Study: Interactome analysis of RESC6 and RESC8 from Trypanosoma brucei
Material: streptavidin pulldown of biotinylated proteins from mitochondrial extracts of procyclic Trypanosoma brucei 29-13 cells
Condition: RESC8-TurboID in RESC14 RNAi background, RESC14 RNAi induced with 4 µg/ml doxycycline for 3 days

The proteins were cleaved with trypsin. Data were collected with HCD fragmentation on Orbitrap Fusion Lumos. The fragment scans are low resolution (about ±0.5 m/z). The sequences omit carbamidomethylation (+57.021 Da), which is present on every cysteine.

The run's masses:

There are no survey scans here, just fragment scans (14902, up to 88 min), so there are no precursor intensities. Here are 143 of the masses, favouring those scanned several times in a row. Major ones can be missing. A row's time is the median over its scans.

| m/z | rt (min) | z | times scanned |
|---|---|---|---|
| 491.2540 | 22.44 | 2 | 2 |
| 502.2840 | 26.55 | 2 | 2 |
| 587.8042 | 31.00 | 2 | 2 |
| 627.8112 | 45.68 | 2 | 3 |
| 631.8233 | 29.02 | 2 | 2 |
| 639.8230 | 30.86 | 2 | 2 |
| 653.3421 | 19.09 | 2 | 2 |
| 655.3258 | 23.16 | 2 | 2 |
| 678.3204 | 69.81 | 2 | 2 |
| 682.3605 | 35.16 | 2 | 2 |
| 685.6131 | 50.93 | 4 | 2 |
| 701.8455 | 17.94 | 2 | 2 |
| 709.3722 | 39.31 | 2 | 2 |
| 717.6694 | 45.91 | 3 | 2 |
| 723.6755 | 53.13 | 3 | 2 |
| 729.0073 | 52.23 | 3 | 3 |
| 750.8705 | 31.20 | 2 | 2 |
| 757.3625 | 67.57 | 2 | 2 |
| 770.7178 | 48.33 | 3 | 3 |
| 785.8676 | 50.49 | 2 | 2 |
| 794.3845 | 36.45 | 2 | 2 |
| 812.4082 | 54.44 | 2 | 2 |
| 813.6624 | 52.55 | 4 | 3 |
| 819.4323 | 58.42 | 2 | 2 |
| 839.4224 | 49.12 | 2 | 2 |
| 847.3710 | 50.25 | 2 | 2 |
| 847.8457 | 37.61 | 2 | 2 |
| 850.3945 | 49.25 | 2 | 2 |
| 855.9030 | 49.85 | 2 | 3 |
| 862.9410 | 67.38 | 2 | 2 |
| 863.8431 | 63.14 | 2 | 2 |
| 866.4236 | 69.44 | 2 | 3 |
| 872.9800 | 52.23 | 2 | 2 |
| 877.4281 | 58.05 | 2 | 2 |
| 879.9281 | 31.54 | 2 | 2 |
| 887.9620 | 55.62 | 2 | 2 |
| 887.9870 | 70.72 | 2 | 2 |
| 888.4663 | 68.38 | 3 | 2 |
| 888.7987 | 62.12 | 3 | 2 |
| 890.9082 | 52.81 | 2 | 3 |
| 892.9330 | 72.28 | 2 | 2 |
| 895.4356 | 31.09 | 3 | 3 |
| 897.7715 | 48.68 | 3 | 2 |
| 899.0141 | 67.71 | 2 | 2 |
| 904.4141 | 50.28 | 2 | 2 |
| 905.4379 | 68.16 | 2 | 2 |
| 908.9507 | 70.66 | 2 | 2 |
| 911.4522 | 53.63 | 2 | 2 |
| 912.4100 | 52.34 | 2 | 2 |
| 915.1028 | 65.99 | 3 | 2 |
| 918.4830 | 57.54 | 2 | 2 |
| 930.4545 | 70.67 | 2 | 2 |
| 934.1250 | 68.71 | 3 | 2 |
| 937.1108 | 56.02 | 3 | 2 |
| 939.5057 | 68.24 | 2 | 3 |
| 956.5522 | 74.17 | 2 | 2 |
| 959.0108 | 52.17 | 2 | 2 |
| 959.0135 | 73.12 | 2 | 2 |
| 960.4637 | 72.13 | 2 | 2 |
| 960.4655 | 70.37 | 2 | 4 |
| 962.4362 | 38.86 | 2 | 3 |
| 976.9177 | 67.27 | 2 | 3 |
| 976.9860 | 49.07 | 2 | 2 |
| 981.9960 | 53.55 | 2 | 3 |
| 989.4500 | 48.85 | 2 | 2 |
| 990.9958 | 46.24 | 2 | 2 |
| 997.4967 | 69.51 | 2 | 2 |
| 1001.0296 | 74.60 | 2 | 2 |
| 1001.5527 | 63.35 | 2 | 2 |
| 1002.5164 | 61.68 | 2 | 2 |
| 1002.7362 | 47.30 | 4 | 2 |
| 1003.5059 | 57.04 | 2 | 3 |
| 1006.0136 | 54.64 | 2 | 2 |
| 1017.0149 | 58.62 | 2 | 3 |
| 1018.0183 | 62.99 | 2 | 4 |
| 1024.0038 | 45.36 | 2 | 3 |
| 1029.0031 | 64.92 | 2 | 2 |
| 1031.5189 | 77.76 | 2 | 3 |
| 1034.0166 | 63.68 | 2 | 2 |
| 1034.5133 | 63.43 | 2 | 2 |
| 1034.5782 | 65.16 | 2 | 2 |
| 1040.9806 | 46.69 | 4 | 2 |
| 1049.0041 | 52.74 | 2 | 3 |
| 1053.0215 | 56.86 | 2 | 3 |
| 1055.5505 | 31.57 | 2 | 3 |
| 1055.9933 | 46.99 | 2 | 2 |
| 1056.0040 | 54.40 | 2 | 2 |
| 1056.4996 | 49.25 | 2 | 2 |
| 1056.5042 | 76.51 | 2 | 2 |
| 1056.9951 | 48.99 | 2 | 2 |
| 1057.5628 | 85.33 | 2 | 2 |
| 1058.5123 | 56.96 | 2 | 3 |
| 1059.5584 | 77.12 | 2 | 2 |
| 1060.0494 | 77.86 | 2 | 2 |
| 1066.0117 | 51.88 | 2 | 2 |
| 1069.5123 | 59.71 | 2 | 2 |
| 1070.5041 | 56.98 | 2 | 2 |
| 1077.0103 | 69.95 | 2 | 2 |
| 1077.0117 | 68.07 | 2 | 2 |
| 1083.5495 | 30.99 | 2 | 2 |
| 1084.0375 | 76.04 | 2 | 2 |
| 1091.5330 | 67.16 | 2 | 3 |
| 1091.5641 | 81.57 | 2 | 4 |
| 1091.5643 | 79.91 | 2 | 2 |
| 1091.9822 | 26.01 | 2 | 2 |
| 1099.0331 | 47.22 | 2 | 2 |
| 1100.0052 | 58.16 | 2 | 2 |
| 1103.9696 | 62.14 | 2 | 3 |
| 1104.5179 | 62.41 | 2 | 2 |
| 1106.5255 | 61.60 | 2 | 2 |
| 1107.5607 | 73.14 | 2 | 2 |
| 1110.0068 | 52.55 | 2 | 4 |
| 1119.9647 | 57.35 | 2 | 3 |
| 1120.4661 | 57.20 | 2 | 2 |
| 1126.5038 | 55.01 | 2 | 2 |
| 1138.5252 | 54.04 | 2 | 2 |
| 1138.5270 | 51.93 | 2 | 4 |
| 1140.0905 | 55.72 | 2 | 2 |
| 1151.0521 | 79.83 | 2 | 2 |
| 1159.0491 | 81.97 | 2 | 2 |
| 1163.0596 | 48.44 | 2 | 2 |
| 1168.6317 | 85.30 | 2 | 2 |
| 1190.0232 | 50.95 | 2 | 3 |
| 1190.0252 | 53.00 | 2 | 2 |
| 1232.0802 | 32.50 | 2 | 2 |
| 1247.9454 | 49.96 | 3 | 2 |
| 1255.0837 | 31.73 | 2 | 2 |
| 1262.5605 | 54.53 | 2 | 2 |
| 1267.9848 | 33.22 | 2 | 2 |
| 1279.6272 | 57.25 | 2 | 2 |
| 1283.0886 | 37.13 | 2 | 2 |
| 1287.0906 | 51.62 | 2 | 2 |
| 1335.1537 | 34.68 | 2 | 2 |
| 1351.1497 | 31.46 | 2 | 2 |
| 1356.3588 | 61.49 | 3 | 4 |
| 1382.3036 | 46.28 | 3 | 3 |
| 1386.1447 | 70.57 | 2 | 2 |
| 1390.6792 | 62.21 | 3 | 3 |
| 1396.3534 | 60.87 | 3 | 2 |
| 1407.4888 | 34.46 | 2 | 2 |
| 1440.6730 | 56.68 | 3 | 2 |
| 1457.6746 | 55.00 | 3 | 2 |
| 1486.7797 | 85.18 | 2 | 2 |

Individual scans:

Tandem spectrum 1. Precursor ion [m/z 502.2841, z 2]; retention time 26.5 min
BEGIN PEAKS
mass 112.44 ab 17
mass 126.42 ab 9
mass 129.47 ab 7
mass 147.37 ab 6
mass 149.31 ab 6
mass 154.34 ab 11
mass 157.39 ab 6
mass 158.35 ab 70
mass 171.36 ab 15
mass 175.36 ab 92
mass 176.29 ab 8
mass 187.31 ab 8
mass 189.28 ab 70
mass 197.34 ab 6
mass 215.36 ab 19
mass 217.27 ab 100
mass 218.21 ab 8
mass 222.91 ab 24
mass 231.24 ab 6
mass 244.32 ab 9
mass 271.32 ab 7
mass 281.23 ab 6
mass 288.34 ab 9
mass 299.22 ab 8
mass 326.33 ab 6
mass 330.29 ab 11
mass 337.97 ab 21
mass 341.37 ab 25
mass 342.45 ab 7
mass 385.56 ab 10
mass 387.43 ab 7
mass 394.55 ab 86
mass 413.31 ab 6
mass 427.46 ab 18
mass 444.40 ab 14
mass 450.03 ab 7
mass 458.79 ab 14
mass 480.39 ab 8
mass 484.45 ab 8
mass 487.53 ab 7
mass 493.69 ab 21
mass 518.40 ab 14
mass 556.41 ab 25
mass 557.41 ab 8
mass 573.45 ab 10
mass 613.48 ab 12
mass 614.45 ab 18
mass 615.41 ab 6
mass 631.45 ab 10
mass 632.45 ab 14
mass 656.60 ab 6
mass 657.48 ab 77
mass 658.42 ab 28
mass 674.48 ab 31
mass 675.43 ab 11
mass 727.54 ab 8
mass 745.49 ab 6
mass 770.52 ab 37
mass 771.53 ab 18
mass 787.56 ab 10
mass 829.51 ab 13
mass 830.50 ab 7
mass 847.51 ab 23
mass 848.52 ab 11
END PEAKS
Proposed sequence: SEITELRR (99%)
Annotated peaks:
BEGIN PEAKS
mass 112.44 ab 17 label unknown
mass 126.42 ab 9 label unknown
mass 129.47 ab 7 label unknown
mass 147.37 ab 6 label unknown
mass 149.31 ab 6 label unknown
mass 154.34 ab 11 label unknown
mass 157.39 ab 6 label unknown
mass 158.35 ab 70 label unknown
mass 171.36 ab 15 label unknown
mass 175.36 ab 92 label y1+
mass 176.29 ab 8 label unknown
mass 187.31 ab 8 label unknown
mass 189.28 ab 70 label a2+
mass 197.34 ab 6 label unknown
mass 215.36 ab 19 label unknown
mass 217.27 ab 100 label b2+
mass 218.21 ab 8 label unknown
mass 222.91 ab 24 label unknown
mass 231.24 ab 6 label unknown
mass 244.32 ab 9 label unknown
mass 271.32 ab 7 label unknown
mass 281.23 ab 6 label unknown
mass 288.34 ab 9 label unknown
mass 299.22 ab 8 label unknown
mass 326.33 ab 6 label unknown
mass 330.29 ab 11 label b3+
mass 337.97 ab 21 label y5++
mass 341.37 ab 25 label unknown
mass 342.45 ab 7 label unknown
mass 385.56 ab 10 label unknown
mass 387.43 ab 7 label unknown
mass 394.55 ab 86 label y6++
mass 413.31 ab 6 label b4-H2O+
mass 427.46 ab 18 label y3-NH3+
mass 444.40 ab 14 label y3+
mass 450.03 ab 7 label unknown
mass 458.79 ab 14 label y7++
mass 480.39 ab 8 label unknown
mass 484.45 ab 8 label unknown
mass 487.53 ab 7 label unknown
mass 493.69 ab 21 label precursor-H2O++
mass 518.40 ab 14 label unknown
mass 556.41 ab 25 label y4-NH3+
mass 557.41 ab 8 label y4-NH3+ isotope
mass 573.45 ab 10 label y4+
mass 613.48 ab 12 label unknown
mass 614.45 ab 18 label unknown
mass 615.41 ab 6 label unknown
mass 631.45 ab 10 label unknown
mass 632.45 ab 14 label unknown
mass 656.60 ab 6 label y5-H2O+
mass 657.48 ab 77 label unknown
mass 658.42 ab 28 label unknown
mass 674.48 ab 31 label y5+
mass 675.43 ab 11 label y5+ isotope
mass 727.54 ab 8 label unknown
mass 745.49 ab 6 label unknown
mass 770.52 ab 37 label unknown
mass 771.53 ab 18 label unknown
mass 787.56 ab 10 label y6+
mass 829.51 ab 13 label b7+
mass 830.50 ab 7 label b7+ isotope
mass 847.51 ab 23 label unknown
mass 848.52 ab 11 label unknown
END PEAKS

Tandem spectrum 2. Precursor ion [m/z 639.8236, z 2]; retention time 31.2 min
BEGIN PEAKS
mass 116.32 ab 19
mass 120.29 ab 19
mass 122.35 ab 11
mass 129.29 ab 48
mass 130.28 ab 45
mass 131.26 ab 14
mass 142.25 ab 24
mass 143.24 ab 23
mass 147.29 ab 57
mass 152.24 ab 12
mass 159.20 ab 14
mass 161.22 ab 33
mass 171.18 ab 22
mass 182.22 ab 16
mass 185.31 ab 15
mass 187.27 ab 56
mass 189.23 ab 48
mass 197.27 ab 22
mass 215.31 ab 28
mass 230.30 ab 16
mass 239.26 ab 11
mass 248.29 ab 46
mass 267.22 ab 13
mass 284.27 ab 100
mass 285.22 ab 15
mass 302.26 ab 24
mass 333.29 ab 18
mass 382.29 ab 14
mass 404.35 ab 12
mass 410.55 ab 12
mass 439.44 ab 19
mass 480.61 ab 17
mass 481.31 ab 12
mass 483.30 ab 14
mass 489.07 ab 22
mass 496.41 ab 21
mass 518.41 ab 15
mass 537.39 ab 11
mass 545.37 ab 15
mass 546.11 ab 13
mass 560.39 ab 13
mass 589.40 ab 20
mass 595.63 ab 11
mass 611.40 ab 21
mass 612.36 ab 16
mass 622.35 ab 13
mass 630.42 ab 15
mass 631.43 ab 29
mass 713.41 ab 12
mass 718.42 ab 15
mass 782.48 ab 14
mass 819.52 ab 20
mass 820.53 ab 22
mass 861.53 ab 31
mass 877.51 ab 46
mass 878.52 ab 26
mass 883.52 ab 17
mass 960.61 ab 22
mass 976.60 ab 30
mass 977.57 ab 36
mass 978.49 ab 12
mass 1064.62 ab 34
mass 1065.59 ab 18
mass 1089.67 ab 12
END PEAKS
Proposed sequence: LTSGTTEANAWK (99%)
Annotated peaks:
BEGIN PEAKS
mass 116.32 ab 19 label unknown
mass 120.29 ab 19 label unknown
mass 122.35 ab 11 label unknown
mass 129.29 ab 48 label y1-H2O+
mass 130.28 ab 45 label unknown
mass 131.26 ab 14 label unknown
mass 142.25 ab 24 label unknown
mass 143.24 ab 23 label unknown
mass 147.29 ab 57 label y1+
mass 152.24 ab 12 label unknown
mass 159.20 ab 14 label imm W
mass 161.22 ab 33 label unknown
mass 171.18 ab 22 label unknown
mass 182.22 ab 16 label unknown
mass 185.31 ab 15 label unknown
mass 187.27 ab 56 label a2+
mass 189.23 ab 48 label unknown
mass 197.27 ab 22 label b2-H2O+
mass 215.31 ab 28 label b2+
mass 230.30 ab 16 label unknown
mass 239.26 ab 11 label unknown
mass 248.29 ab 46 label unknown
mass 267.22 ab 13 label unknown
mass 284.27 ab 100 label b3-H2O+
mass 285.22 ab 15 label unknown
mass 302.26 ab 24 label b3+
mass 333.29 ab 18 label y2+
mass 382.29 ab 14 label unknown
mass 404.35 ab 12 label y3+
mass 410.55 ab 12 label y7++
mass 439.44 ab 19 label unknown
mass 480.61 ab 17 label unknown
mass 481.31 ab 12 label unknown
mass 483.30 ab 14 label unknown
mass 489.07 ab 22 label unknown
mass 496.41 ab 21 label unknown
mass 518.41 ab 15 label y4+
mass 537.39 ab 11 label unknown
mass 545.37 ab 15 label unknown
mass 546.11 ab 13 label unknown
mass 560.39 ab 13 label unknown
mass 589.40 ab 20 label y5+
mass 595.63 ab 11 label unknown
mass 611.40 ab 21 label unknown
mass 612.36 ab 16 label unknown
mass 622.35 ab 13 label unknown
mass 630.42 ab 15 label unknown
mass 631.43 ab 29 label unknown
mass 713.41 ab 12 label unknown
mass 718.42 ab 15 label y6+
mass 782.48 ab 14 label unknown
mass 819.52 ab 20 label y7+
mass 820.53 ab 22 label unknown
mass 861.53 ab 31 label unknown
mass 877.51 ab 46 label unknown
mass 878.52 ab 26 label unknown
mass 883.52 ab 17 label unknown
mass 960.61 ab 22 label unknown
mass 976.60 ab 30 label unknown
mass 977.57 ab 36 label y9+
mass 978.49 ab 12 label y9+ isotope
mass 1064.62 ab 34 label y10+
mass 1065.59 ab 18 label y10+ isotope
mass 1089.67 ab 12 label unknown
END PEAKS

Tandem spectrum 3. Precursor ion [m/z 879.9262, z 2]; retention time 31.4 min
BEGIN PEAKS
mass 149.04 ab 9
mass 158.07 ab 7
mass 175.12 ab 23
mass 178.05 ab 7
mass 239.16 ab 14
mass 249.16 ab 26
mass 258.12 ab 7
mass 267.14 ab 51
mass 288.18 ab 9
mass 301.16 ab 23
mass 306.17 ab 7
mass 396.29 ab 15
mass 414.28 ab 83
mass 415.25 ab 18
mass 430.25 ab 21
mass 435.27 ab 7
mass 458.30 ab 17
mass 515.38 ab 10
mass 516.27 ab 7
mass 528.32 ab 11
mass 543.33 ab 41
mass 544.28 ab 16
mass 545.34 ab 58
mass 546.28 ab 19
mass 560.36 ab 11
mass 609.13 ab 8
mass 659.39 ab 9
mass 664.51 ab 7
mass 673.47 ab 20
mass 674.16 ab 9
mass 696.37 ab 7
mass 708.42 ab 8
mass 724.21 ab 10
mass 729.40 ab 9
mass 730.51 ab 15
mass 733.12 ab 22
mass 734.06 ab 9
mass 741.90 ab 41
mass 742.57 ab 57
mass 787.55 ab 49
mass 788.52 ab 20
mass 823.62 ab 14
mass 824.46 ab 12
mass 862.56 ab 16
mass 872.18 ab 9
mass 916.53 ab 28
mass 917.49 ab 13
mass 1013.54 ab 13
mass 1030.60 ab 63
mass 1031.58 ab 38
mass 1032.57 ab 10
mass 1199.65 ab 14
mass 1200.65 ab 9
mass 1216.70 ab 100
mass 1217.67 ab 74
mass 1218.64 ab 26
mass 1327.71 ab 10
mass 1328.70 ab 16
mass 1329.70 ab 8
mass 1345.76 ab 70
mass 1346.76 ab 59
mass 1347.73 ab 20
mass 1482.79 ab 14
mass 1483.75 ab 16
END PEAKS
Proposed sequence: IYHEWNEGGKPCLR (99%)
Annotated peaks:
BEGIN PEAKS
mass 149.04 ab 9 label unknown
mass 158.07 ab 7 label y1-NH3+
mass 175.12 ab 23 label y1+
mass 178.05 ab 7 label unknown
mass 239.16 ab 14 label unknown
mass 249.16 ab 26 label a2+
mass 258.12 ab 7 label unknown
mass 267.14 ab 51 label unknown
mass 288.18 ab 9 label y2+
mass 301.16 ab 23 label unknown
mass 306.17 ab 7 label unknown
mass 396.29 ab 15 label b3-H2O+
mass 414.28 ab 83 label b3+
mass 415.25 ab 18 label b3+ isotope
mass 430.25 ab 21 label y3-H2O+
mass 435.27 ab 7 label unknown
mass 458.30 ab 17 label unknown
mass 515.38 ab 10 label a4+
mass 516.27 ab 7 label unknown
mass 528.32 ab 11 label y4-NH3+
mass 543.33 ab 41 label b4+
mass 544.28 ab 16 label b4+ isotope
mass 545.34 ab 58 label y4+
mass 546.28 ab 19 label y4+ isotope
mass 560.36 ab 11 label unknown
mass 609.13 ab 8 label y10++
mass 659.39 ab 9 label unknown
mass 664.51 ab 7 label y11-H2O++
mass 673.47 ab 20 label y5+
mass 674.16 ab 9 label unknown
mass 696.37 ab 7 label unknown
mass 708.42 ab 8 label unknown
mass 724.21 ab 10 label unknown
mass 729.40 ab 9 label b5+
mass 730.51 ab 15 label y6+
mass 733.12 ab 22 label y12-H2O++
mass 734.06 ab 9 label unknown
mass 741.90 ab 41 label y12++
mass 742.57 ab 57 label unknown
mass 787.55 ab 49 label y7+
mass 788.52 ab 20 label y7+ isotope
mass 823.62 ab 14 label y13++
mass 824.46 ab 12 label unknown
mass 862.56 ab 16 label unknown
mass 872.18 ab 9 label unknown
mass 916.53 ab 28 label y8+
mass 917.49 ab 13 label y8+ isotope
mass 1013.54 ab 13 label y9-NH3+
mass 1030.60 ab 63 label y9+
mass 1031.58 ab 38 label y9+ isotope
mass 1032.57 ab 10 label unknown
mass 1199.65 ab 14 label y10-NH3+
mass 1200.65 ab 9 label y10-NH3+ isotope
mass 1216.70 ab 100 label y10+
mass 1217.67 ab 74 label y10+ isotope
mass 1218.64 ab 26 label unknown
mass 1327.71 ab 10 label y11-H2O+
mass 1328.70 ab 16 label y11-NH3+
mass 1329.70 ab 8 label y11-NH3+ isotope
mass 1345.76 ab 70 label y11+
mass 1346.76 ab 59 label y11+ isotope
mass 1347.73 ab 20 label unknown
mass 1482.79 ab 14 label y12+
mass 1483.75 ab 16 label y12+ isotope
END PEAKS

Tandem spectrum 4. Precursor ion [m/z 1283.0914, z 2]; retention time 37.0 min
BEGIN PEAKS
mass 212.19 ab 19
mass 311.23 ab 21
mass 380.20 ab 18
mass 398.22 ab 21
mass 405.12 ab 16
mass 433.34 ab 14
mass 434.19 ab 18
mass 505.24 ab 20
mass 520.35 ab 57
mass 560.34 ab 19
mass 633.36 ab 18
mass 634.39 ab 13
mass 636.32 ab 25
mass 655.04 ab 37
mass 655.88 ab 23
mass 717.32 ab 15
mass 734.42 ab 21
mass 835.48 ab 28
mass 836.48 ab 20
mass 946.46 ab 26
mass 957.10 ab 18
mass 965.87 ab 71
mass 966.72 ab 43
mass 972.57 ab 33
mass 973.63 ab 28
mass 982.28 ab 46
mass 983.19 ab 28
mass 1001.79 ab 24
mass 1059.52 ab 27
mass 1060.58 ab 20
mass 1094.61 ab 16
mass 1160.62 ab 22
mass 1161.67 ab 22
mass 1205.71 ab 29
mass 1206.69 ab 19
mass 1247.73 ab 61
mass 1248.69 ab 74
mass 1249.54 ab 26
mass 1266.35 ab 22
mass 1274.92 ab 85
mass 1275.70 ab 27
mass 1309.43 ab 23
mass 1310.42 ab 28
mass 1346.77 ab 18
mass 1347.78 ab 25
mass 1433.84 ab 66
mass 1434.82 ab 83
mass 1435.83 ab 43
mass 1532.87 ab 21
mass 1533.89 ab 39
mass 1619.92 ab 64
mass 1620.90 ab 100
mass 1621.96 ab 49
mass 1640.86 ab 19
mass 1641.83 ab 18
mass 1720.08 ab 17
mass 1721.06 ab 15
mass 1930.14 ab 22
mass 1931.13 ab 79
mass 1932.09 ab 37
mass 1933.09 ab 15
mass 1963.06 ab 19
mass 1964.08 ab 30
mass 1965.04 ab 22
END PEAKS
Proposed sequence: MSGECAPNVSVSVSTSHTTISGGGSR (99%)
Annotated peaks:
BEGIN PEAKS
mass 212.19 ab 19 label unknown
mass 311.23 ab 21 label unknown
mass 380.20 ab 18 label unknown
mass 398.22 ab 21 label unknown
mass 405.12 ab 16 label b4+
mass 433.34 ab 14 label y5+
mass 434.19 ab 18 label unknown
mass 505.24 ab 20 label unknown
mass 520.35 ab 57 label y6+
mass 560.34 ab 19 label unknown
mass 633.36 ab 18 label y7+
mass 634.39 ab 13 label unknown
mass 636.32 ab 25 label b6+
mass 655.04 ab 37 label unknown
mass 655.88 ab 23 label unknown
mass 717.32 ab 15 label unknown
mass 734.42 ab 21 label y8+
mass 835.48 ab 28 label y9+
mass 836.48 ab 20 label unknown
mass 946.46 ab 26 label b9+
mass 957.10 ab 18 label unknown
mass 965.87 ab 71 label y20++
mass 966.72 ab 43 label unknown
mass 972.57 ab 33 label y10+
mass 973.63 ab 28 label unknown
mass 982.28 ab 46 label unknown
mass 983.19 ab 28 label unknown
mass 1001.79 ab 24 label unknown
mass 1059.52 ab 27 label y11+
mass 1060.58 ab 20 label y11+ isotope
mass 1094.61 ab 16 label unknown
mass 1160.62 ab 22 label y12+
mass 1161.67 ab 22 label unknown
mass 1205.71 ab 29 label unknown
mass 1206.69 ab 19 label unknown
mass 1247.73 ab 61 label y13+
mass 1248.69 ab 74 label unknown
mass 1249.54 ab 26 label unknown
mass 1266.35 ab 22 label unknown
mass 1274.92 ab 85 label unknown
mass 1275.70 ab 27 label unknown
mass 1309.43 ab 23 label unknown
mass 1310.42 ab 28 label unknown
mass 1346.77 ab 18 label y14+
mass 1347.78 ab 25 label unknown
mass 1433.84 ab 66 label y15+
mass 1434.82 ab 83 label unknown
mass 1435.83 ab 43 label unknown
mass 1532.87 ab 21 label y16+
mass 1533.89 ab 39 label unknown
mass 1619.92 ab 64 label y17+
mass 1620.90 ab 100 label unknown
mass 1621.96 ab 49 label unknown
mass 1640.86 ab 19 label unknown
mass 1641.83 ab 18 label unknown
mass 1720.08 ab 17 label unknown
mass 1721.06 ab 15 label unknown
mass 1930.14 ab 22 label y20+
mass 1931.13 ab 79 label unknown
mass 1932.09 ab 37 label unknown
mass 1933.09 ab 15 label unknown
mass 1963.06 ab 19 label unknown
mass 1964.08 ab 30 label unknown
mass 1965.04 ab 22 label unknown
END PEAKS

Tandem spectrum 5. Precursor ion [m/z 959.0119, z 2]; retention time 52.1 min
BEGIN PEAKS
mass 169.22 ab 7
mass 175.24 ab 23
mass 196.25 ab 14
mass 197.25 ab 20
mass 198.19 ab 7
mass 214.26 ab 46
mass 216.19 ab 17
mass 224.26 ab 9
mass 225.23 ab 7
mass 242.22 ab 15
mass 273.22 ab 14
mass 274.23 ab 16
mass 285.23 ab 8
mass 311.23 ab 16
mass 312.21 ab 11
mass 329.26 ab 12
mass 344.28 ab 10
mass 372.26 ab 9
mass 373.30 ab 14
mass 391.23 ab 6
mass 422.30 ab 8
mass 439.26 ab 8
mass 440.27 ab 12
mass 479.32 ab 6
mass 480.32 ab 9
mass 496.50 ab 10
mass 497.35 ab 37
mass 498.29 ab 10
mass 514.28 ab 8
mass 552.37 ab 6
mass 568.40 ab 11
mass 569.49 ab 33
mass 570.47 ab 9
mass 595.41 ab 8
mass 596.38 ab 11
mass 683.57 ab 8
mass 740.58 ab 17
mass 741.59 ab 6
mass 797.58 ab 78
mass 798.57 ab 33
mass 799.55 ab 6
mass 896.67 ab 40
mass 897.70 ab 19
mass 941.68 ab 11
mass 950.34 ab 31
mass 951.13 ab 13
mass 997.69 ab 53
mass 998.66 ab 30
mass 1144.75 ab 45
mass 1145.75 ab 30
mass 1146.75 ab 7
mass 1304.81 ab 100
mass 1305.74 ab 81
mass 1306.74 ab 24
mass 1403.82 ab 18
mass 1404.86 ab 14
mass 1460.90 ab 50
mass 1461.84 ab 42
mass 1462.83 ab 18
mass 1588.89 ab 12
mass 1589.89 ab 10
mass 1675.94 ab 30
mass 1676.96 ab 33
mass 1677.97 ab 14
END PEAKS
Proposed sequence: QISQGVCFTVGGNPVVVR (99%)
Annotated peaks:
BEGIN PEAKS
mass 169.22 ab 7 label unknown
mass 175.24 ab 23 label y1+
mass 196.25 ab 14 label unknown
mass 197.25 ab 20 label unknown
mass 198.19 ab 7 label unknown
mass 214.26 ab 46 label a2+
mass 216.19 ab 17 label unknown
mass 224.26 ab 9 label b2-H2O+
mass 225.23 ab 7 label unknown
mass 242.22 ab 15 label b2+
mass 273.22 ab 14 label unknown
mass 274.23 ab 16 label y2+
mass 285.23 ab 8 label unknown
mass 311.23 ab 16 label b3-H2O+
mass 312.21 ab 11 label unknown
mass 329.26 ab 12 label b3+
mass 344.28 ab 10 label unknown
mass 372.26 ab 9 label unknown
mass 373.30 ab 14 label y3+
mass 391.23 ab 6 label unknown
mass 422.30 ab 8 label unknown
mass 439.26 ab 8 label b4-H2O+
mass 440.27 ab 12 label b4-NH3+
mass 479.32 ab 6 label unknown
mass 480.32 ab 9 label unknown
mass 496.50 ab 10 label b5-H2O+
mass 497.35 ab 37 label b5-NH3+
mass 498.29 ab 10 label b5-NH3+ isotope
mass 514.28 ab 8 label b5+
mass 552.37 ab 6 label y5-NH3+
mass 568.40 ab 11 label unknown
mass 569.49 ab 33 label y5+
mass 570.47 ab 9 label y5+ isotope
mass 595.41 ab 8 label b6-H2O+
mass 596.38 ab 11 label b6-NH3+
mass 683.57 ab 8 label y6+
mass 740.58 ab 17 label y7+
mass 741.59 ab 6 label y7+ isotope
mass 797.58 ab 78 label y8+
mass 798.57 ab 33 label y8+ isotope
mass 799.55 ab 6 label unknown
mass 896.67 ab 40 label y9+
mass 897.70 ab 19 label y9+ isotope
mass 941.68 ab 11 label unknown
mass 950.34 ab 31 label precursor-H2O++
mass 951.13 ab 13 label unknown
mass 997.69 ab 53 label y10+
mass 998.66 ab 30 label y10+ isotope
mass 1144.75 ab 45 label y11+
mass 1145.75 ab 30 label y11+ isotope
mass 1146.75 ab 7 label unknown
mass 1304.81 ab 100 label y12+
mass 1305.74 ab 81 label y12+ isotope
mass 1306.74 ab 24 label unknown
mass 1403.82 ab 18 label y13+
mass 1404.86 ab 14 label y13+ isotope
mass 1460.90 ab 50 label y14+
mass 1461.84 ab 42 label y14+ isotope
mass 1462.83 ab 18 label unknown
mass 1588.89 ab 12 label y15+
mass 1589.89 ab 10 label y15+ isotope
mass 1675.94 ab 30 label y16+
mass 1676.96 ab 33 label y16+ isotope
mass 1677.97 ab 14 label unknown
END PEAKS

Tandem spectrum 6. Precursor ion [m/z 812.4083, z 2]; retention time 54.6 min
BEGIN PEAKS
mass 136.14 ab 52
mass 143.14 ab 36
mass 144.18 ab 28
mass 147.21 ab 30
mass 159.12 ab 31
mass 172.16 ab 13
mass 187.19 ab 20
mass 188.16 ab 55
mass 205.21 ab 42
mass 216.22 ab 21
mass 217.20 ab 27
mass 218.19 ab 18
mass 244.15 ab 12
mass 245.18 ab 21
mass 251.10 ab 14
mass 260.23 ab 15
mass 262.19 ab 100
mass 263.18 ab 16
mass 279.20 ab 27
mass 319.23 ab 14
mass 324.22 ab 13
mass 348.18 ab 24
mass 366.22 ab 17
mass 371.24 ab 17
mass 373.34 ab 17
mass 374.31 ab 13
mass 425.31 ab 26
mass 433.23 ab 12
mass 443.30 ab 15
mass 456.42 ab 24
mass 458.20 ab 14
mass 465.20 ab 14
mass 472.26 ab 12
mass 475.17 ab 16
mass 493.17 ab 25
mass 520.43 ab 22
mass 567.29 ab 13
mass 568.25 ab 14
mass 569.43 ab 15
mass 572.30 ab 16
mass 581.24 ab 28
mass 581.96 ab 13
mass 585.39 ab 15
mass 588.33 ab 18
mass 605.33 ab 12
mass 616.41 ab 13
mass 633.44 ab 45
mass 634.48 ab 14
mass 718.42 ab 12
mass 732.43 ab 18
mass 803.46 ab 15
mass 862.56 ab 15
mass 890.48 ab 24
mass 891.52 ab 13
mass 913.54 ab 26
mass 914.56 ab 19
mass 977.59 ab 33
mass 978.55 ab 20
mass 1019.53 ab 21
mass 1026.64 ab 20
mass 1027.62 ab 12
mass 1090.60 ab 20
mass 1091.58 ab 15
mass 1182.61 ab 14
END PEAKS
Proposed sequence: FNGNTLDNDIM[+15.9949]LIK (99%)
Annotated peaks:
BEGIN PEAKS
mass 136.14 ab 52 label unknown
mass 143.14 ab 36 label unknown
mass 144.18 ab 28 label unknown
mass 147.21 ab 30 label y1+
mass 159.12 ab 31 label unknown
mass 172.16 ab 13 label unknown
mass 187.19 ab 20 label unknown
mass 188.16 ab 55 label unknown
mass 205.21 ab 42 label unknown
mass 216.22 ab 21 label unknown
mass 217.20 ab 27 label unknown
mass 218.19 ab 18 label unknown
mass 244.15 ab 12 label b2-H2O+
mass 245.18 ab 21 label b2-NH3+
mass 251.10 ab 14 label unknown
mass 260.23 ab 15 label y2+
mass 262.19 ab 100 label b2+
mass 263.18 ab 16 label unknown
mass 279.20 ab 27 label unknown
mass 319.23 ab 14 label b3+
mass 324.22 ab 13 label unknown
mass 348.18 ab 24 label unknown
mass 366.22 ab 17 label unknown
mass 371.24 ab 17 label unknown
mass 373.34 ab 17 label y3+
mass 374.31 ab 13 label unknown
mass 425.31 ab 26 label unknown
mass 433.23 ab 12 label b4+
mass 443.30 ab 15 label unknown
mass 456.42 ab 24 label unknown
mass 458.20 ab 14 label unknown
mass 465.20 ab 14 label unknown
mass 472.26 ab 12 label unknown
mass 475.17 ab 16 label unknown
mass 493.17 ab 25 label unknown
mass 520.43 ab 22 label y4+
mass 567.29 ab 13 label unknown
mass 568.25 ab 14 label unknown
mass 569.43 ab 15 label unknown
mass 572.30 ab 16 label unknown
mass 581.24 ab 28 label unknown
mass 581.96 ab 13 label unknown
mass 585.39 ab 15 label unknown
mass 588.33 ab 18 label unknown
mass 605.33 ab 12 label unknown
mass 616.41 ab 13 label y5-NH3+
mass 633.44 ab 45 label y5+
mass 634.48 ab 14 label y5+ isotope
mass 718.42 ab 12 label unknown
mass 732.43 ab 18 label unknown
mass 803.46 ab 15 label precursor-H2O++
mass 862.56 ab 15 label y7+
mass 890.48 ab 24 label unknown
mass 891.52 ab 13 label unknown
mass 913.54 ab 26 label unknown
mass 914.56 ab 19 label unknown
mass 977.59 ab 33 label y8+
mass 978.55 ab 20 label y8+ isotope
mass 1019.53 ab 21 label unknown
mass 1026.64 ab 20 label unknown
mass 1027.62 ab 12 label unknown
mass 1090.60 ab 20 label y9+
mass 1091.58 ab 15 label y9+ isotope
mass 1182.61 ab 14 label unknown
END PEAKS

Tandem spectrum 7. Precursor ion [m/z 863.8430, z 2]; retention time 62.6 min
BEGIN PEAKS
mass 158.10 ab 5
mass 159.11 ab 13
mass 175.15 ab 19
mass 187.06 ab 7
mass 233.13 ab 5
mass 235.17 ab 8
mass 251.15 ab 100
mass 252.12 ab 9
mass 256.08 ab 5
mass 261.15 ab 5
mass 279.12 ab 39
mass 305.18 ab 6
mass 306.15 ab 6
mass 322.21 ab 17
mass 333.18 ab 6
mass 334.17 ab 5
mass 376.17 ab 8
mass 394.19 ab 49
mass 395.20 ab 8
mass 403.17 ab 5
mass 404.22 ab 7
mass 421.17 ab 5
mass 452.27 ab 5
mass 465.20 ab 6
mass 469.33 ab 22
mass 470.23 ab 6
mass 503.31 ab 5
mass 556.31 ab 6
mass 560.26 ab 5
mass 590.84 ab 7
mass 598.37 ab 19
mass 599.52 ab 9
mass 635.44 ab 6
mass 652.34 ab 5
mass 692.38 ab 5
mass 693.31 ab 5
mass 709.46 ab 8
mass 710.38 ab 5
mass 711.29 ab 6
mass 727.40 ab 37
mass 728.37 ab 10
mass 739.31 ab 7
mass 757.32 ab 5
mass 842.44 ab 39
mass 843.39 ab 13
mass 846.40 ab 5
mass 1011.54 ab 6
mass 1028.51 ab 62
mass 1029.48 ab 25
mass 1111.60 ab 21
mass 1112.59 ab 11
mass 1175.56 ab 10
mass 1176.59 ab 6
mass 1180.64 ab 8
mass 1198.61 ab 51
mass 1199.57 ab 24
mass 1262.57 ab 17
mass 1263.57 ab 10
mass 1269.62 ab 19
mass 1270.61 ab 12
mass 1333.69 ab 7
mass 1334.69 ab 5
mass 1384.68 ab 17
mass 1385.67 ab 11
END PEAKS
Proposed sequence: DYDASM[+15.9949]WDEEFFR (99%)
Annotated peaks:
BEGIN PEAKS
mass 158.10 ab 5 label y1-NH3+
mass 159.11 ab 13 label imm W
mass 175.15 ab 19 label y1+
mass 187.06 ab 7 label unknown
mass 233.13 ab 5 label unknown
mass 235.17 ab 8 label unknown
mass 251.15 ab 100 label a2+
mass 252.12 ab 9 label unknown
mass 256.08 ab 5 label unknown
mass 261.15 ab 5 label b2-H2O+
mass 279.12 ab 39 label b2+
mass 305.18 ab 6 label y2-NH3+
mass 306.15 ab 6 label unknown
mass 322.21 ab 17 label y2+
mass 333.18 ab 6 label unknown
mass 334.17 ab 5 label unknown
mass 376.17 ab 8 label b3-H2O+
mass 394.19 ab 49 label b3+
mass 395.20 ab 8 label b3+ isotope
mass 403.17 ab 5 label unknown
mass 404.22 ab 7 label unknown
mass 421.17 ab 5 label unknown
mass 452.27 ab 5 label y3-NH3+
mass 465.20 ab 6 label b4+
mass 469.33 ab 22 label y3+
mass 470.23 ab 6 label y3+ isotope
mass 503.31 ab 5 label unknown
mass 556.31 ab 6 label unknown
mass 560.26 ab 5 label unknown
mass 590.84 ab 7 label unknown
mass 598.37 ab 19 label y4+
mass 599.52 ab 9 label y4+ isotope
mass 635.44 ab 6 label unknown
mass 652.34 ab 5 label unknown
mass 692.38 ab 5 label unknown
mass 693.31 ab 5 label unknown
mass 709.46 ab 8 label y5-H2O+
mass 710.38 ab 5 label unknown
mass 711.29 ab 6 label unknown
mass 727.40 ab 37 label y5+
mass 728.37 ab 10 label y5+ isotope
mass 739.31 ab 7 label unknown
mass 757.32 ab 5 label unknown
mass 842.44 ab 39 label y6+
mass 843.39 ab 13 label y6+ isotope
mass 846.40 ab 5 label unknown
mass 1011.54 ab 6 label y7-NH3+
mass 1028.51 ab 62 label y7+
mass 1029.48 ab 25 label y7+ isotope
mass 1111.60 ab 21 label unknown
mass 1112.59 ab 11 label unknown
mass 1175.56 ab 10 label y8+
mass 1176.59 ab 6 label y8+ isotope
mass 1180.64 ab 8 label unknown
mass 1198.61 ab 51 label unknown
mass 1199.57 ab 24 label unknown
mass 1262.57 ab 17 label y9+
mass 1263.57 ab 10 label y9+ isotope
mass 1269.62 ab 19 label unknown
mass 1270.61 ab 12 label unknown
mass 1333.69 ab 7 label y10+
mass 1334.69 ab 5 label y10+ isotope
mass 1384.68 ab 17 label unknown
mass 1385.67 ab 11 label unknown
END PEAKS

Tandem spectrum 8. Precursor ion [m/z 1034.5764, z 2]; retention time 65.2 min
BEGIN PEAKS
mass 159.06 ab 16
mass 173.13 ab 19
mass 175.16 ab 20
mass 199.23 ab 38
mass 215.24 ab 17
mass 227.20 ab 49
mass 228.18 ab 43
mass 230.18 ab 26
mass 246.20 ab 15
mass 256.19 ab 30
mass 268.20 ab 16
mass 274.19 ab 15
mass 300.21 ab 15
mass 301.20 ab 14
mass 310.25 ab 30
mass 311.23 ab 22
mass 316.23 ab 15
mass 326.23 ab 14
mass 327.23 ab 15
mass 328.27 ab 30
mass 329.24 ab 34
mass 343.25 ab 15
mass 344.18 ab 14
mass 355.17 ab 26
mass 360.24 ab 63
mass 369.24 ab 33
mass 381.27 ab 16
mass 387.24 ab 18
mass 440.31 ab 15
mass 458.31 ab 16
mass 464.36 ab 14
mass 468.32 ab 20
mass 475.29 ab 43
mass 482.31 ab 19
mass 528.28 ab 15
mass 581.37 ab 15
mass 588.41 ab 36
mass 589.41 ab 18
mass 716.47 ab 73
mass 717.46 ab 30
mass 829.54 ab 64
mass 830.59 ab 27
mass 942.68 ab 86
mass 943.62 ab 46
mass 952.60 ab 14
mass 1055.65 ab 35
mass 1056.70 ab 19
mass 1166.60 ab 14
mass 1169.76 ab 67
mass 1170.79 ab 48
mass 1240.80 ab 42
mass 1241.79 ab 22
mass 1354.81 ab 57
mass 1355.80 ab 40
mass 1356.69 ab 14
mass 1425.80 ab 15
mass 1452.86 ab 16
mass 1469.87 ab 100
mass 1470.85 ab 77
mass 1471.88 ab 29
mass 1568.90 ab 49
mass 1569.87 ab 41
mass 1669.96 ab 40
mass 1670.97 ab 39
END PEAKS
Proposed sequence: ILTATVDNANILLQIDNAR (99%)
Annotated peaks:
BEGIN PEAKS
mass 159.06 ab 16 label unknown
mass 173.13 ab 19 label unknown
mass 175.16 ab 20 label y1+
mass 199.23 ab 38 label a2+
mass 215.24 ab 17 label unknown
mass 227.20 ab 49 label b2+
mass 228.18 ab 43 label unknown
mass 230.18 ab 26 label unknown
mass 246.20 ab 15 label y2+
mass 256.19 ab 30 label unknown
mass 268.20 ab 16 label unknown
mass 274.19 ab 15 label unknown
mass 300.21 ab 15 label a3+
mass 301.20 ab 14 label unknown
mass 310.25 ab 30 label b3-H2O+
mass 311.23 ab 22 label unknown
mass 316.23 ab 15 label unknown
mass 326.23 ab 14 label unknown
mass 327.23 ab 15 label unknown
mass 328.27 ab 30 label b3+
mass 329.24 ab 34 label unknown
mass 343.25 ab 15 label y3-NH3+
mass 344.18 ab 14 label unknown
mass 355.17 ab 26 label unknown
mass 360.24 ab 63 label y3+
mass 369.24 ab 33 label unknown
mass 381.27 ab 16 label b4-H2O+
mass 387.24 ab 18 label unknown
mass 440.31 ab 15 label unknown
mass 458.31 ab 16 label y4-NH3+
mass 464.36 ab 14 label unknown
mass 468.32 ab 20 label unknown
mass 475.29 ab 43 label y4+
mass 482.31 ab 19 label b5-H2O+
mass 528.28 ab 15 label y9++
mass 581.37 ab 15 label b6-H2O+
mass 588.41 ab 36 label y5+
mass 589.41 ab 18 label y5+ isotope
mass 716.47 ab 73 label y6+
mass 717.46 ab 30 label y6+ isotope
mass 829.54 ab 64 label y7+
mass 830.59 ab 27 label y7+ isotope
mass 942.68 ab 86 label y8+
mass 943.62 ab 46 label y8+ isotope
mass 952.60 ab 14 label unknown
mass 1055.65 ab 35 label y9+
mass 1056.70 ab 19 label y9+ isotope
mass 1166.60 ab 14 label unknown
mass 1169.76 ab 67 label y10+
mass 1170.79 ab 48 label y10+ isotope
mass 1240.80 ab 42 label y11+
mass 1241.79 ab 22 label y11+ isotope
mass 1354.81 ab 57 label y12+
mass 1355.80 ab 40 label y12+ isotope
mass 1356.69 ab 14 label unknown
mass 1425.80 ab 15 label unknown
mass 1452.86 ab 16 label y13-NH3+
mass 1469.87 ab 100 label y13+
mass 1470.85 ab 77 label y13+ isotope
mass 1471.88 ab 29 label unknown
mass 1568.90 ab 49 label y14+
mass 1569.87 ab 41 label y14+ isotope
mass 1669.96 ab 40 label y15+
mass 1670.97 ab 39 label y15+ isotope
END PEAKS

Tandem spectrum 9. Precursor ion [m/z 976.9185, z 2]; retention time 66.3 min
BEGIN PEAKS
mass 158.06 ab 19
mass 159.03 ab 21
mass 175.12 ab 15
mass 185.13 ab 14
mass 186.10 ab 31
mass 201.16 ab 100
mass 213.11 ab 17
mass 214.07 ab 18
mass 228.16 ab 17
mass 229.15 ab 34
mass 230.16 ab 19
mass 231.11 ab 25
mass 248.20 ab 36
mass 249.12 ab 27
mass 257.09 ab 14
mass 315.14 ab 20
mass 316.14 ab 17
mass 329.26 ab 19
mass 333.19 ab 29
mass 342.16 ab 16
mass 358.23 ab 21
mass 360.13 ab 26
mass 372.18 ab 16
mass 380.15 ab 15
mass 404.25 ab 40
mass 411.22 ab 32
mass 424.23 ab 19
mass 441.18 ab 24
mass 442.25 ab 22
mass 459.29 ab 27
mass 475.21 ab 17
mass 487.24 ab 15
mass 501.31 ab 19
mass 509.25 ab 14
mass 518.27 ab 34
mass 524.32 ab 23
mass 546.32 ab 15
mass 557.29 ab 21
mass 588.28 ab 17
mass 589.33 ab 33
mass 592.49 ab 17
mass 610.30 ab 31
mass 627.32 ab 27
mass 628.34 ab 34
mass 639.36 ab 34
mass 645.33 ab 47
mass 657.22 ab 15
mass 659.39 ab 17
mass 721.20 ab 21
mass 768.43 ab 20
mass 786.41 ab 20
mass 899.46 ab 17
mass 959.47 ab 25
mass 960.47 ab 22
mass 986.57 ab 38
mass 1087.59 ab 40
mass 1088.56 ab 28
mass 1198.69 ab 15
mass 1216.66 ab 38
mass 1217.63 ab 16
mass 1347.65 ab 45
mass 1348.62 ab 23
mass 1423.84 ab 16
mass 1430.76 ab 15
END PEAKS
Proposed sequence: DIETM[+15.9949]METSMEDLYTK (98%)
Annotated peaks:
BEGIN PEAKS
mass 158.06 ab 19 label unknown
mass 159.03 ab 21 label unknown
mass 175.12 ab 15 label unknown
mass 185.13 ab 14 label unknown
mass 186.10 ab 31 label unknown
mass 201.16 ab 100 label a2+
mass 213.11 ab 17 label unknown
mass 214.07 ab 18 label unknown
mass 228.16 ab 17 label unknown
mass 229.15 ab 34 label b2+
mass 230.16 ab 19 label unknown
mass 231.11 ab 25 label y2-NH3+
mass 248.20 ab 36 label y2+
mass 249.12 ab 27 label unknown
mass 257.09 ab 14 label unknown
mass 315.14 ab 20 label unknown
mass 316.14 ab 17 label unknown
mass 329.26 ab 19 label unknown
mass 333.19 ab 29 label unknown
mass 342.16 ab 16 label unknown
mass 358.23 ab 21 label b3+
mass 360.13 ab 26 label unknown
mass 372.18 ab 16 label unknown
mass 380.15 ab 15 label unknown
mass 404.25 ab 40 label unknown
mass 411.22 ab 32 label y3+
mass 424.23 ab 19 label unknown
mass 441.18 ab 24 label b4-H2O+
mass 442.25 ab 22 label unknown
mass 459.29 ab 27 label b4+
mass 475.21 ab 17 label unknown
mass 487.24 ab 15 label unknown
mass 501.31 ab 19 label unknown
mass 509.25 ab 14 label unknown
mass 518.27 ab 34 label unknown
mass 524.32 ab 23 label y4+
mass 546.32 ab 15 label unknown
mass 557.29 ab 21 label unknown
mass 588.28 ab 17 label b5-H2O+
mass 589.33 ab 33 label unknown
mass 592.49 ab 17 label unknown
mass 610.30 ab 31 label unknown
mass 627.32 ab 27 label unknown
mass 628.34 ab 34 label unknown
mass 639.36 ab 34 label y5+
mass 645.33 ab 47 label unknown
mass 657.22 ab 15 label unknown
mass 659.39 ab 17 label unknown
mass 721.20 ab 21 label unknown
mass 768.43 ab 20 label y6+
mass 786.41 ab 20 label unknown
mass 899.46 ab 17 label y7+
mass 959.47 ab 25 label unknown
mass 960.47 ab 22 label unknown
mass 986.57 ab 38 label y8+
mass 1087.59 ab 40 label y9+
mass 1088.56 ab 28 label y9+ isotope
mass 1198.69 ab 15 label unknown
mass 1216.66 ab 38 label y10+
mass 1217.63 ab 16 label y10+ isotope
mass 1347.65 ab 45 label y11+
mass 1348.62 ab 23 label y11+ isotope
mass 1423.84 ab 16 label unknown
mass 1430.76 ab 15 label unknown
END PEAKS

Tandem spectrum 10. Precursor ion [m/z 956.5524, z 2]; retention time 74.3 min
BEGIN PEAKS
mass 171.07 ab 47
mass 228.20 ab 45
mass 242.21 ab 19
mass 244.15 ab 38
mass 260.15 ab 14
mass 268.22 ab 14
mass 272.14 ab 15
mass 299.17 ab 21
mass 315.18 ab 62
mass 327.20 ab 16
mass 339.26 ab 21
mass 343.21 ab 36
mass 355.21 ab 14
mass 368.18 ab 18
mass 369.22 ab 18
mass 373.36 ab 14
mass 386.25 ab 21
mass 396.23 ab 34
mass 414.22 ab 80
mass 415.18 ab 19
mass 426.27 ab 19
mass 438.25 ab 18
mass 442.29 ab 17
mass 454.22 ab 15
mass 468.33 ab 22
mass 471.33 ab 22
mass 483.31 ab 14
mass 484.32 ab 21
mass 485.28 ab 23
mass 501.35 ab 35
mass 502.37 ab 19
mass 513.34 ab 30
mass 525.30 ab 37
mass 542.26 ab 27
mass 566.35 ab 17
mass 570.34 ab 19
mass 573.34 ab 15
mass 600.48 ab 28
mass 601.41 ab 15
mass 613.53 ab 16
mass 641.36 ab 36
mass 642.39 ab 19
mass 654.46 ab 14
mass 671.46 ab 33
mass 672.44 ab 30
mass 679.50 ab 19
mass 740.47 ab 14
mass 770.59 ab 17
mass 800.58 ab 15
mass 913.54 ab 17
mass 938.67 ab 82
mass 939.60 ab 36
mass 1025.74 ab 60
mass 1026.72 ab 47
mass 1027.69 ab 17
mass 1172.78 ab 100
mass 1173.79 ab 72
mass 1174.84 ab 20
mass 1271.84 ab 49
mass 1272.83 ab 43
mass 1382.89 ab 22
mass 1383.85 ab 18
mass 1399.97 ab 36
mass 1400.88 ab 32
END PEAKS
Proposed sequence: VAAGDVQVFSPAVAVQLLK (99%)
Annotated peaks:
BEGIN PEAKS
mass 171.07 ab 47 label b2+
mass 228.20 ab 45 label unknown
mass 242.21 ab 19 label b3+
mass 244.15 ab 38 label unknown
mass 260.15 ab 14 label y2+
mass 268.22 ab 14 label unknown
mass 272.14 ab 15 label unknown
mass 299.17 ab 21 label b4+
mass 315.18 ab 62 label unknown
mass 327.20 ab 16 label unknown
mass 339.26 ab 21 label unknown
mass 343.21 ab 36 label unknown
mass 355.21 ab 14 label unknown
mass 368.18 ab 18 label unknown
mass 369.22 ab 18 label unknown
mass 373.36 ab 14 label y3+
mass 386.25 ab 21 label a5+
mass 396.23 ab 34 label b5-H2O+
mass 414.22 ab 80 label b5+
mass 415.18 ab 19 label b5+ isotope
mass 426.27 ab 19 label unknown
mass 438.25 ab 18 label unknown
mass 442.29 ab 17 label unknown
mass 454.22 ab 15 label unknown
mass 468.33 ab 22 label unknown
mass 471.33 ab 22 label unknown
mass 483.31 ab 14 label y4-H2O+
mass 484.32 ab 21 label y4-NH3+
mass 485.28 ab 23 label a6+
mass 501.35 ab 35 label y4+
mass 502.37 ab 19 label unknown
mass 513.34 ab 30 label b6+
mass 525.30 ab 37 label unknown
mass 542.26 ab 27 label unknown
mass 566.35 ab 17 label unknown
mass 570.34 ab 19 label unknown
mass 573.34 ab 15 label unknown
mass 600.48 ab 28 label y5+
mass 601.41 ab 15 label y5+ isotope
mass 613.53 ab 16 label unknown
mass 641.36 ab 36 label b7+
mass 642.39 ab 19 label b7+ isotope
mass 654.46 ab 14 label y6-NH3+
mass 671.46 ab 33 label y6+
mass 672.44 ab 30 label unknown
mass 679.50 ab 19 label unknown
mass 740.47 ab 14 label b8+
mass 770.59 ab 17 label y7+
mass 800.58 ab 15 label unknown
mass 913.54 ab 17 label unknown
mass 938.67 ab 82 label y9+
mass 939.60 ab 36 label y9+ isotope
mass 1025.74 ab 60 label y10+
mass 1026.72 ab 47 label y10+ isotope
mass 1027.69 ab 17 label unknown
mass 1172.78 ab 100 label y11+
mass 1173.79 ab 72 label y11+ isotope
mass 1174.84 ab 20 label unknown
mass 1271.84 ab 49 label y12+
mass 1272.83 ab 43 label y12+ isotope
mass 1382.89 ab 22 label y13-NH3+
mass 1383.85 ab 18 label y13-NH3+ isotope
mass 1399.97 ab 36 label y13+
mass 1400.88 ab 32 label y13+ isotope
END PEAKS

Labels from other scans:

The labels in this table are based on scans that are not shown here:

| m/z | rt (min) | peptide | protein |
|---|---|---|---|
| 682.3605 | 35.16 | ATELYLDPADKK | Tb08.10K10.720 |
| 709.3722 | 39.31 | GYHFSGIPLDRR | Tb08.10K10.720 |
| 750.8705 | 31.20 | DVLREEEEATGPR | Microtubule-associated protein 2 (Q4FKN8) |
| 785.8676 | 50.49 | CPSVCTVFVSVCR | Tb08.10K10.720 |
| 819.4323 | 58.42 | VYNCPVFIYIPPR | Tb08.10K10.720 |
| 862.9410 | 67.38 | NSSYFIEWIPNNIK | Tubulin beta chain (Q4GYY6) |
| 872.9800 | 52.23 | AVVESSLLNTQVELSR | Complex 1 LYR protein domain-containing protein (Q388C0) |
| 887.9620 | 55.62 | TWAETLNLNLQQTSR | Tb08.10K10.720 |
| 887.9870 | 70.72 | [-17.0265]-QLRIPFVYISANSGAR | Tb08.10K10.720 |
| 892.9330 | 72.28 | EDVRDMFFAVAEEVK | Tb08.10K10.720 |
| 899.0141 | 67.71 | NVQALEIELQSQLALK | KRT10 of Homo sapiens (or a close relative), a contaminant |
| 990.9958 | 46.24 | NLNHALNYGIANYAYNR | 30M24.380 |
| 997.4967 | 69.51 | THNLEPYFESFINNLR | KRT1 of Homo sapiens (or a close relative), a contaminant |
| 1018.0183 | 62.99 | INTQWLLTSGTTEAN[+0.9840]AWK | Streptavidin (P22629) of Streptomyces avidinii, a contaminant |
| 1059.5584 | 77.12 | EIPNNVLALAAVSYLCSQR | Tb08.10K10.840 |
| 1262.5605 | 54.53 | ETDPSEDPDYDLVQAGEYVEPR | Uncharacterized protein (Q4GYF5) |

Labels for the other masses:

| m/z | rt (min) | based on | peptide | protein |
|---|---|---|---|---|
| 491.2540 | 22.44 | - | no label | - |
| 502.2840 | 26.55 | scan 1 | SEITELRR | KRT10 of Homo sapiens (or a close relative), a contaminant |
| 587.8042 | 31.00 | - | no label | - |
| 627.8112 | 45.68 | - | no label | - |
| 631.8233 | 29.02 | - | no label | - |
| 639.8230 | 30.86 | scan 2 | LTSGTTEANAWK | Streptavidin (P22629) of Streptomyces avidinii, a contaminant |
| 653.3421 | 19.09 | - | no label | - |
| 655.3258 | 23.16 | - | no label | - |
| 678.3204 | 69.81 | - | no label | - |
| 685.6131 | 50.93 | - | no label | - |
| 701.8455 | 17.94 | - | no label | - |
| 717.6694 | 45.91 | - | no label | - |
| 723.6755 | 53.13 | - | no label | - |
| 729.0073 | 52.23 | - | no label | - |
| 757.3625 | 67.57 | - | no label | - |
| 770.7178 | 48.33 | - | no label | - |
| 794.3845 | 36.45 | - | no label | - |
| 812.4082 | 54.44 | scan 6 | FNGNTLDNDIM[+15.9949]LIK | Trypsin (P00761) of Sus scrofa, a contaminant |
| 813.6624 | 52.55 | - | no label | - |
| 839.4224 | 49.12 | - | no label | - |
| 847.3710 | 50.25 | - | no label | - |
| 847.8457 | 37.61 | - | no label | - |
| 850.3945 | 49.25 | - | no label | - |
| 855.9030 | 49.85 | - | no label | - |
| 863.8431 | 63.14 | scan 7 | DYDASM[+15.9949]WDEEFFR | Reiske iron-sulfur protein, mitochondrial (Q38D40) |
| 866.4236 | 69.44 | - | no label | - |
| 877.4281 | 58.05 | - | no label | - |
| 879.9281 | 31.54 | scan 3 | IYHEWNEGGKPCLR | Tb08.10K10.720 |
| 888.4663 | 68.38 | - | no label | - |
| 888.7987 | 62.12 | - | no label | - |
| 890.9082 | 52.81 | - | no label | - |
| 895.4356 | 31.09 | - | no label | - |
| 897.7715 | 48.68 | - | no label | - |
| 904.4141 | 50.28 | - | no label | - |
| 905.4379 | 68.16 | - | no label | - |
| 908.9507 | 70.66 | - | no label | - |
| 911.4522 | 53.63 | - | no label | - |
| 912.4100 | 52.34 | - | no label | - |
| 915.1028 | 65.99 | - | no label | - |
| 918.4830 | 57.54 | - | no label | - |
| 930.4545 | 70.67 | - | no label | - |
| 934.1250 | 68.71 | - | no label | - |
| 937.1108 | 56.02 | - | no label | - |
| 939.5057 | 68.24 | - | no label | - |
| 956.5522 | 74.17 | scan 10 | VAAGDVQVFSPAVAVQLLK | Pentacotripeptide-repeat region of PRORP domain-containing protein (Q38DD7) |
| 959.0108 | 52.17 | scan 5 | QISQGVCFTVGGNPVVVR | Tb08.10K10.840 |
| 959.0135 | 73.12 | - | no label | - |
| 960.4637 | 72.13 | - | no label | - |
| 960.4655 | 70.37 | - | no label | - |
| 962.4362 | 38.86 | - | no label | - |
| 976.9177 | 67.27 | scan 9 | DIETM[+15.9949]METSMEDLYTK | Complex 1 LYR protein domain-containing protein (Q388C0) |
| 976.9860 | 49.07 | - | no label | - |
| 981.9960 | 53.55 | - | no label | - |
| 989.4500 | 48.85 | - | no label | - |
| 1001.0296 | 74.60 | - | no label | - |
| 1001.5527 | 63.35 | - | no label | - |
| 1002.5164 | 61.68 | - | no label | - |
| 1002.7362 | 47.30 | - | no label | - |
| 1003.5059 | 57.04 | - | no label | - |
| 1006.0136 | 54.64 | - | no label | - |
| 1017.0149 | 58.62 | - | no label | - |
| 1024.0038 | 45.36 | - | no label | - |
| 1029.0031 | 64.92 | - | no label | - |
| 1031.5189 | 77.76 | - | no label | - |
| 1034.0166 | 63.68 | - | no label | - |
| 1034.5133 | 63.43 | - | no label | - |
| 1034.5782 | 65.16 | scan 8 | ILTATVDNANILLQIDNAR | KRT17 of Homo sapiens (or a close relative), a contaminant |
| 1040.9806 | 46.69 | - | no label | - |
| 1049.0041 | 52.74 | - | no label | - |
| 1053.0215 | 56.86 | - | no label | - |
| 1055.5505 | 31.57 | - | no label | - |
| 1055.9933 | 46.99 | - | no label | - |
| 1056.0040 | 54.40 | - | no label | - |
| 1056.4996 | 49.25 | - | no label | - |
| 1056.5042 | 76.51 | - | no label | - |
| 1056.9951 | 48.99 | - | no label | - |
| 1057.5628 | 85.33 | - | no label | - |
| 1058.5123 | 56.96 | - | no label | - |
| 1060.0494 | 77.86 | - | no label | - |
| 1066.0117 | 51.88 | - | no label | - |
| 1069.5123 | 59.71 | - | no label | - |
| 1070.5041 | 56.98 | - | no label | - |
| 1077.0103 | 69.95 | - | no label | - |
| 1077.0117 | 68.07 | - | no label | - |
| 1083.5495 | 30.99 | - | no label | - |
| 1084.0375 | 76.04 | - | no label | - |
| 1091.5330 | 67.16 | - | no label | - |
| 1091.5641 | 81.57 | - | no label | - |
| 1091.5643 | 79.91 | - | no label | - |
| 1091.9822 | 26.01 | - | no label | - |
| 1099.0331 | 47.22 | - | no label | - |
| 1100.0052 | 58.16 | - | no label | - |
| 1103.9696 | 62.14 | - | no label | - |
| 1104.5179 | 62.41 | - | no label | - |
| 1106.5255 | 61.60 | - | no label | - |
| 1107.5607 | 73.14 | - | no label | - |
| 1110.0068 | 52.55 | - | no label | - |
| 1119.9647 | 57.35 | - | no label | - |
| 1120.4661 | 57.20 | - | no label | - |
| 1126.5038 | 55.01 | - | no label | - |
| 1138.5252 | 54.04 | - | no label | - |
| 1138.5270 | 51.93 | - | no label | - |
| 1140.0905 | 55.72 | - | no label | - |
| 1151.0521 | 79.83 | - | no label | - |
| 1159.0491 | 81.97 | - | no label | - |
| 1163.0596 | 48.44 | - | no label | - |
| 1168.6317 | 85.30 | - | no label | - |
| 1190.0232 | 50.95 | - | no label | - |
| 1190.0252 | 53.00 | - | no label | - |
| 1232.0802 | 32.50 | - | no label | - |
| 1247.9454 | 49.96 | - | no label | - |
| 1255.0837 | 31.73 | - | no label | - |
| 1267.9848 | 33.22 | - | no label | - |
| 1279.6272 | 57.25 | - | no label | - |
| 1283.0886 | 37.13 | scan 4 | MSGECAPNVSVSVSTSHTTISGGGSR | KRT1 of Homo sapiens (or a close relative), a contaminant |
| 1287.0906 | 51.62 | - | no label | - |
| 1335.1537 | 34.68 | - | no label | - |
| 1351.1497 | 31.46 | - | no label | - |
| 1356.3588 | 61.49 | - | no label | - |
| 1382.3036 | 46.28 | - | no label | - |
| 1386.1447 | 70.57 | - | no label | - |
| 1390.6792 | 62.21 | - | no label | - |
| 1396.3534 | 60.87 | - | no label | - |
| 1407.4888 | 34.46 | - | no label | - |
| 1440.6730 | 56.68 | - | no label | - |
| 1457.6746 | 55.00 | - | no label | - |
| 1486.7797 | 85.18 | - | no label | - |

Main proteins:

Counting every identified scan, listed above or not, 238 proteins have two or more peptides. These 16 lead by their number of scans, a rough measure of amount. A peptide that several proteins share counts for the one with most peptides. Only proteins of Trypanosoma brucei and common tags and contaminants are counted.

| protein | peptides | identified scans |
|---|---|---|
| Streptavidin (P22629, Streptomyces avidinii), a common contaminant | 44 | 483 |
| Acetyl-CoA carboxylase, putative (Tb08.10K10.720, Q57YR7) | 112 | 182 |
| Keratin, type II cytoskeletal 1 (KRT1, P04264, Homo sapiens), a common contaminant | 50 | 121 |
| Keratin, type I cytoskeletal 10 (KRT10, P13645, Homo sapiens), a common contaminant | 36 | 91 |
| Uncharacterized protein (30M24.380, Q586P5) | 43 | 54 |
| Keratin, type I cytoskeletal 9 (KRT9, P35527, Homo sapiens), a common contaminant | 29 | 53 |
| Keratin, type II cytoskeletal 2 epidermal (KRT2, P35908, Homo sapiens), a common contaminant | 35 | 47 |
| 3-methylcrotonyl-CoA carboxylase, putative (Tb08.10K10.840, Q57YQ4) | 24 | 47 |
| Uncharacterized protein (Tb11.39.0010, Q386X1) | 32 | 40 |
| Uncharacterized protein (Tb08.5H5.480, Q57UJ2) | 37 | 39 |
| RNA-editing substrate-binding complex 8 protein HEAT repeats domain-containing protein (Tb10.6k15.0150, Q389W4) | 24 | 36 |
| Trypsin (P00761, Sus scrofa), a common contaminant | 19 | 32 |
| Keratin, type II cytoskeletal 5 (KRT5, P13647, Homo sapiens), a common contaminant | 27 | 31 |
| Complex 1 LYR protein domain-containing protein (Tb10.61.1790, Q388C0) | 22 | 31 |
| Reiske iron-sulfur protein, mitochondrial (Tb09.211.4700, Q38D40) | 15 | 29 |
| Keratin, type I cytoskeletal 14 (KRT14, P02533, Homo sapiens), a common contaminant | 22 | 27 |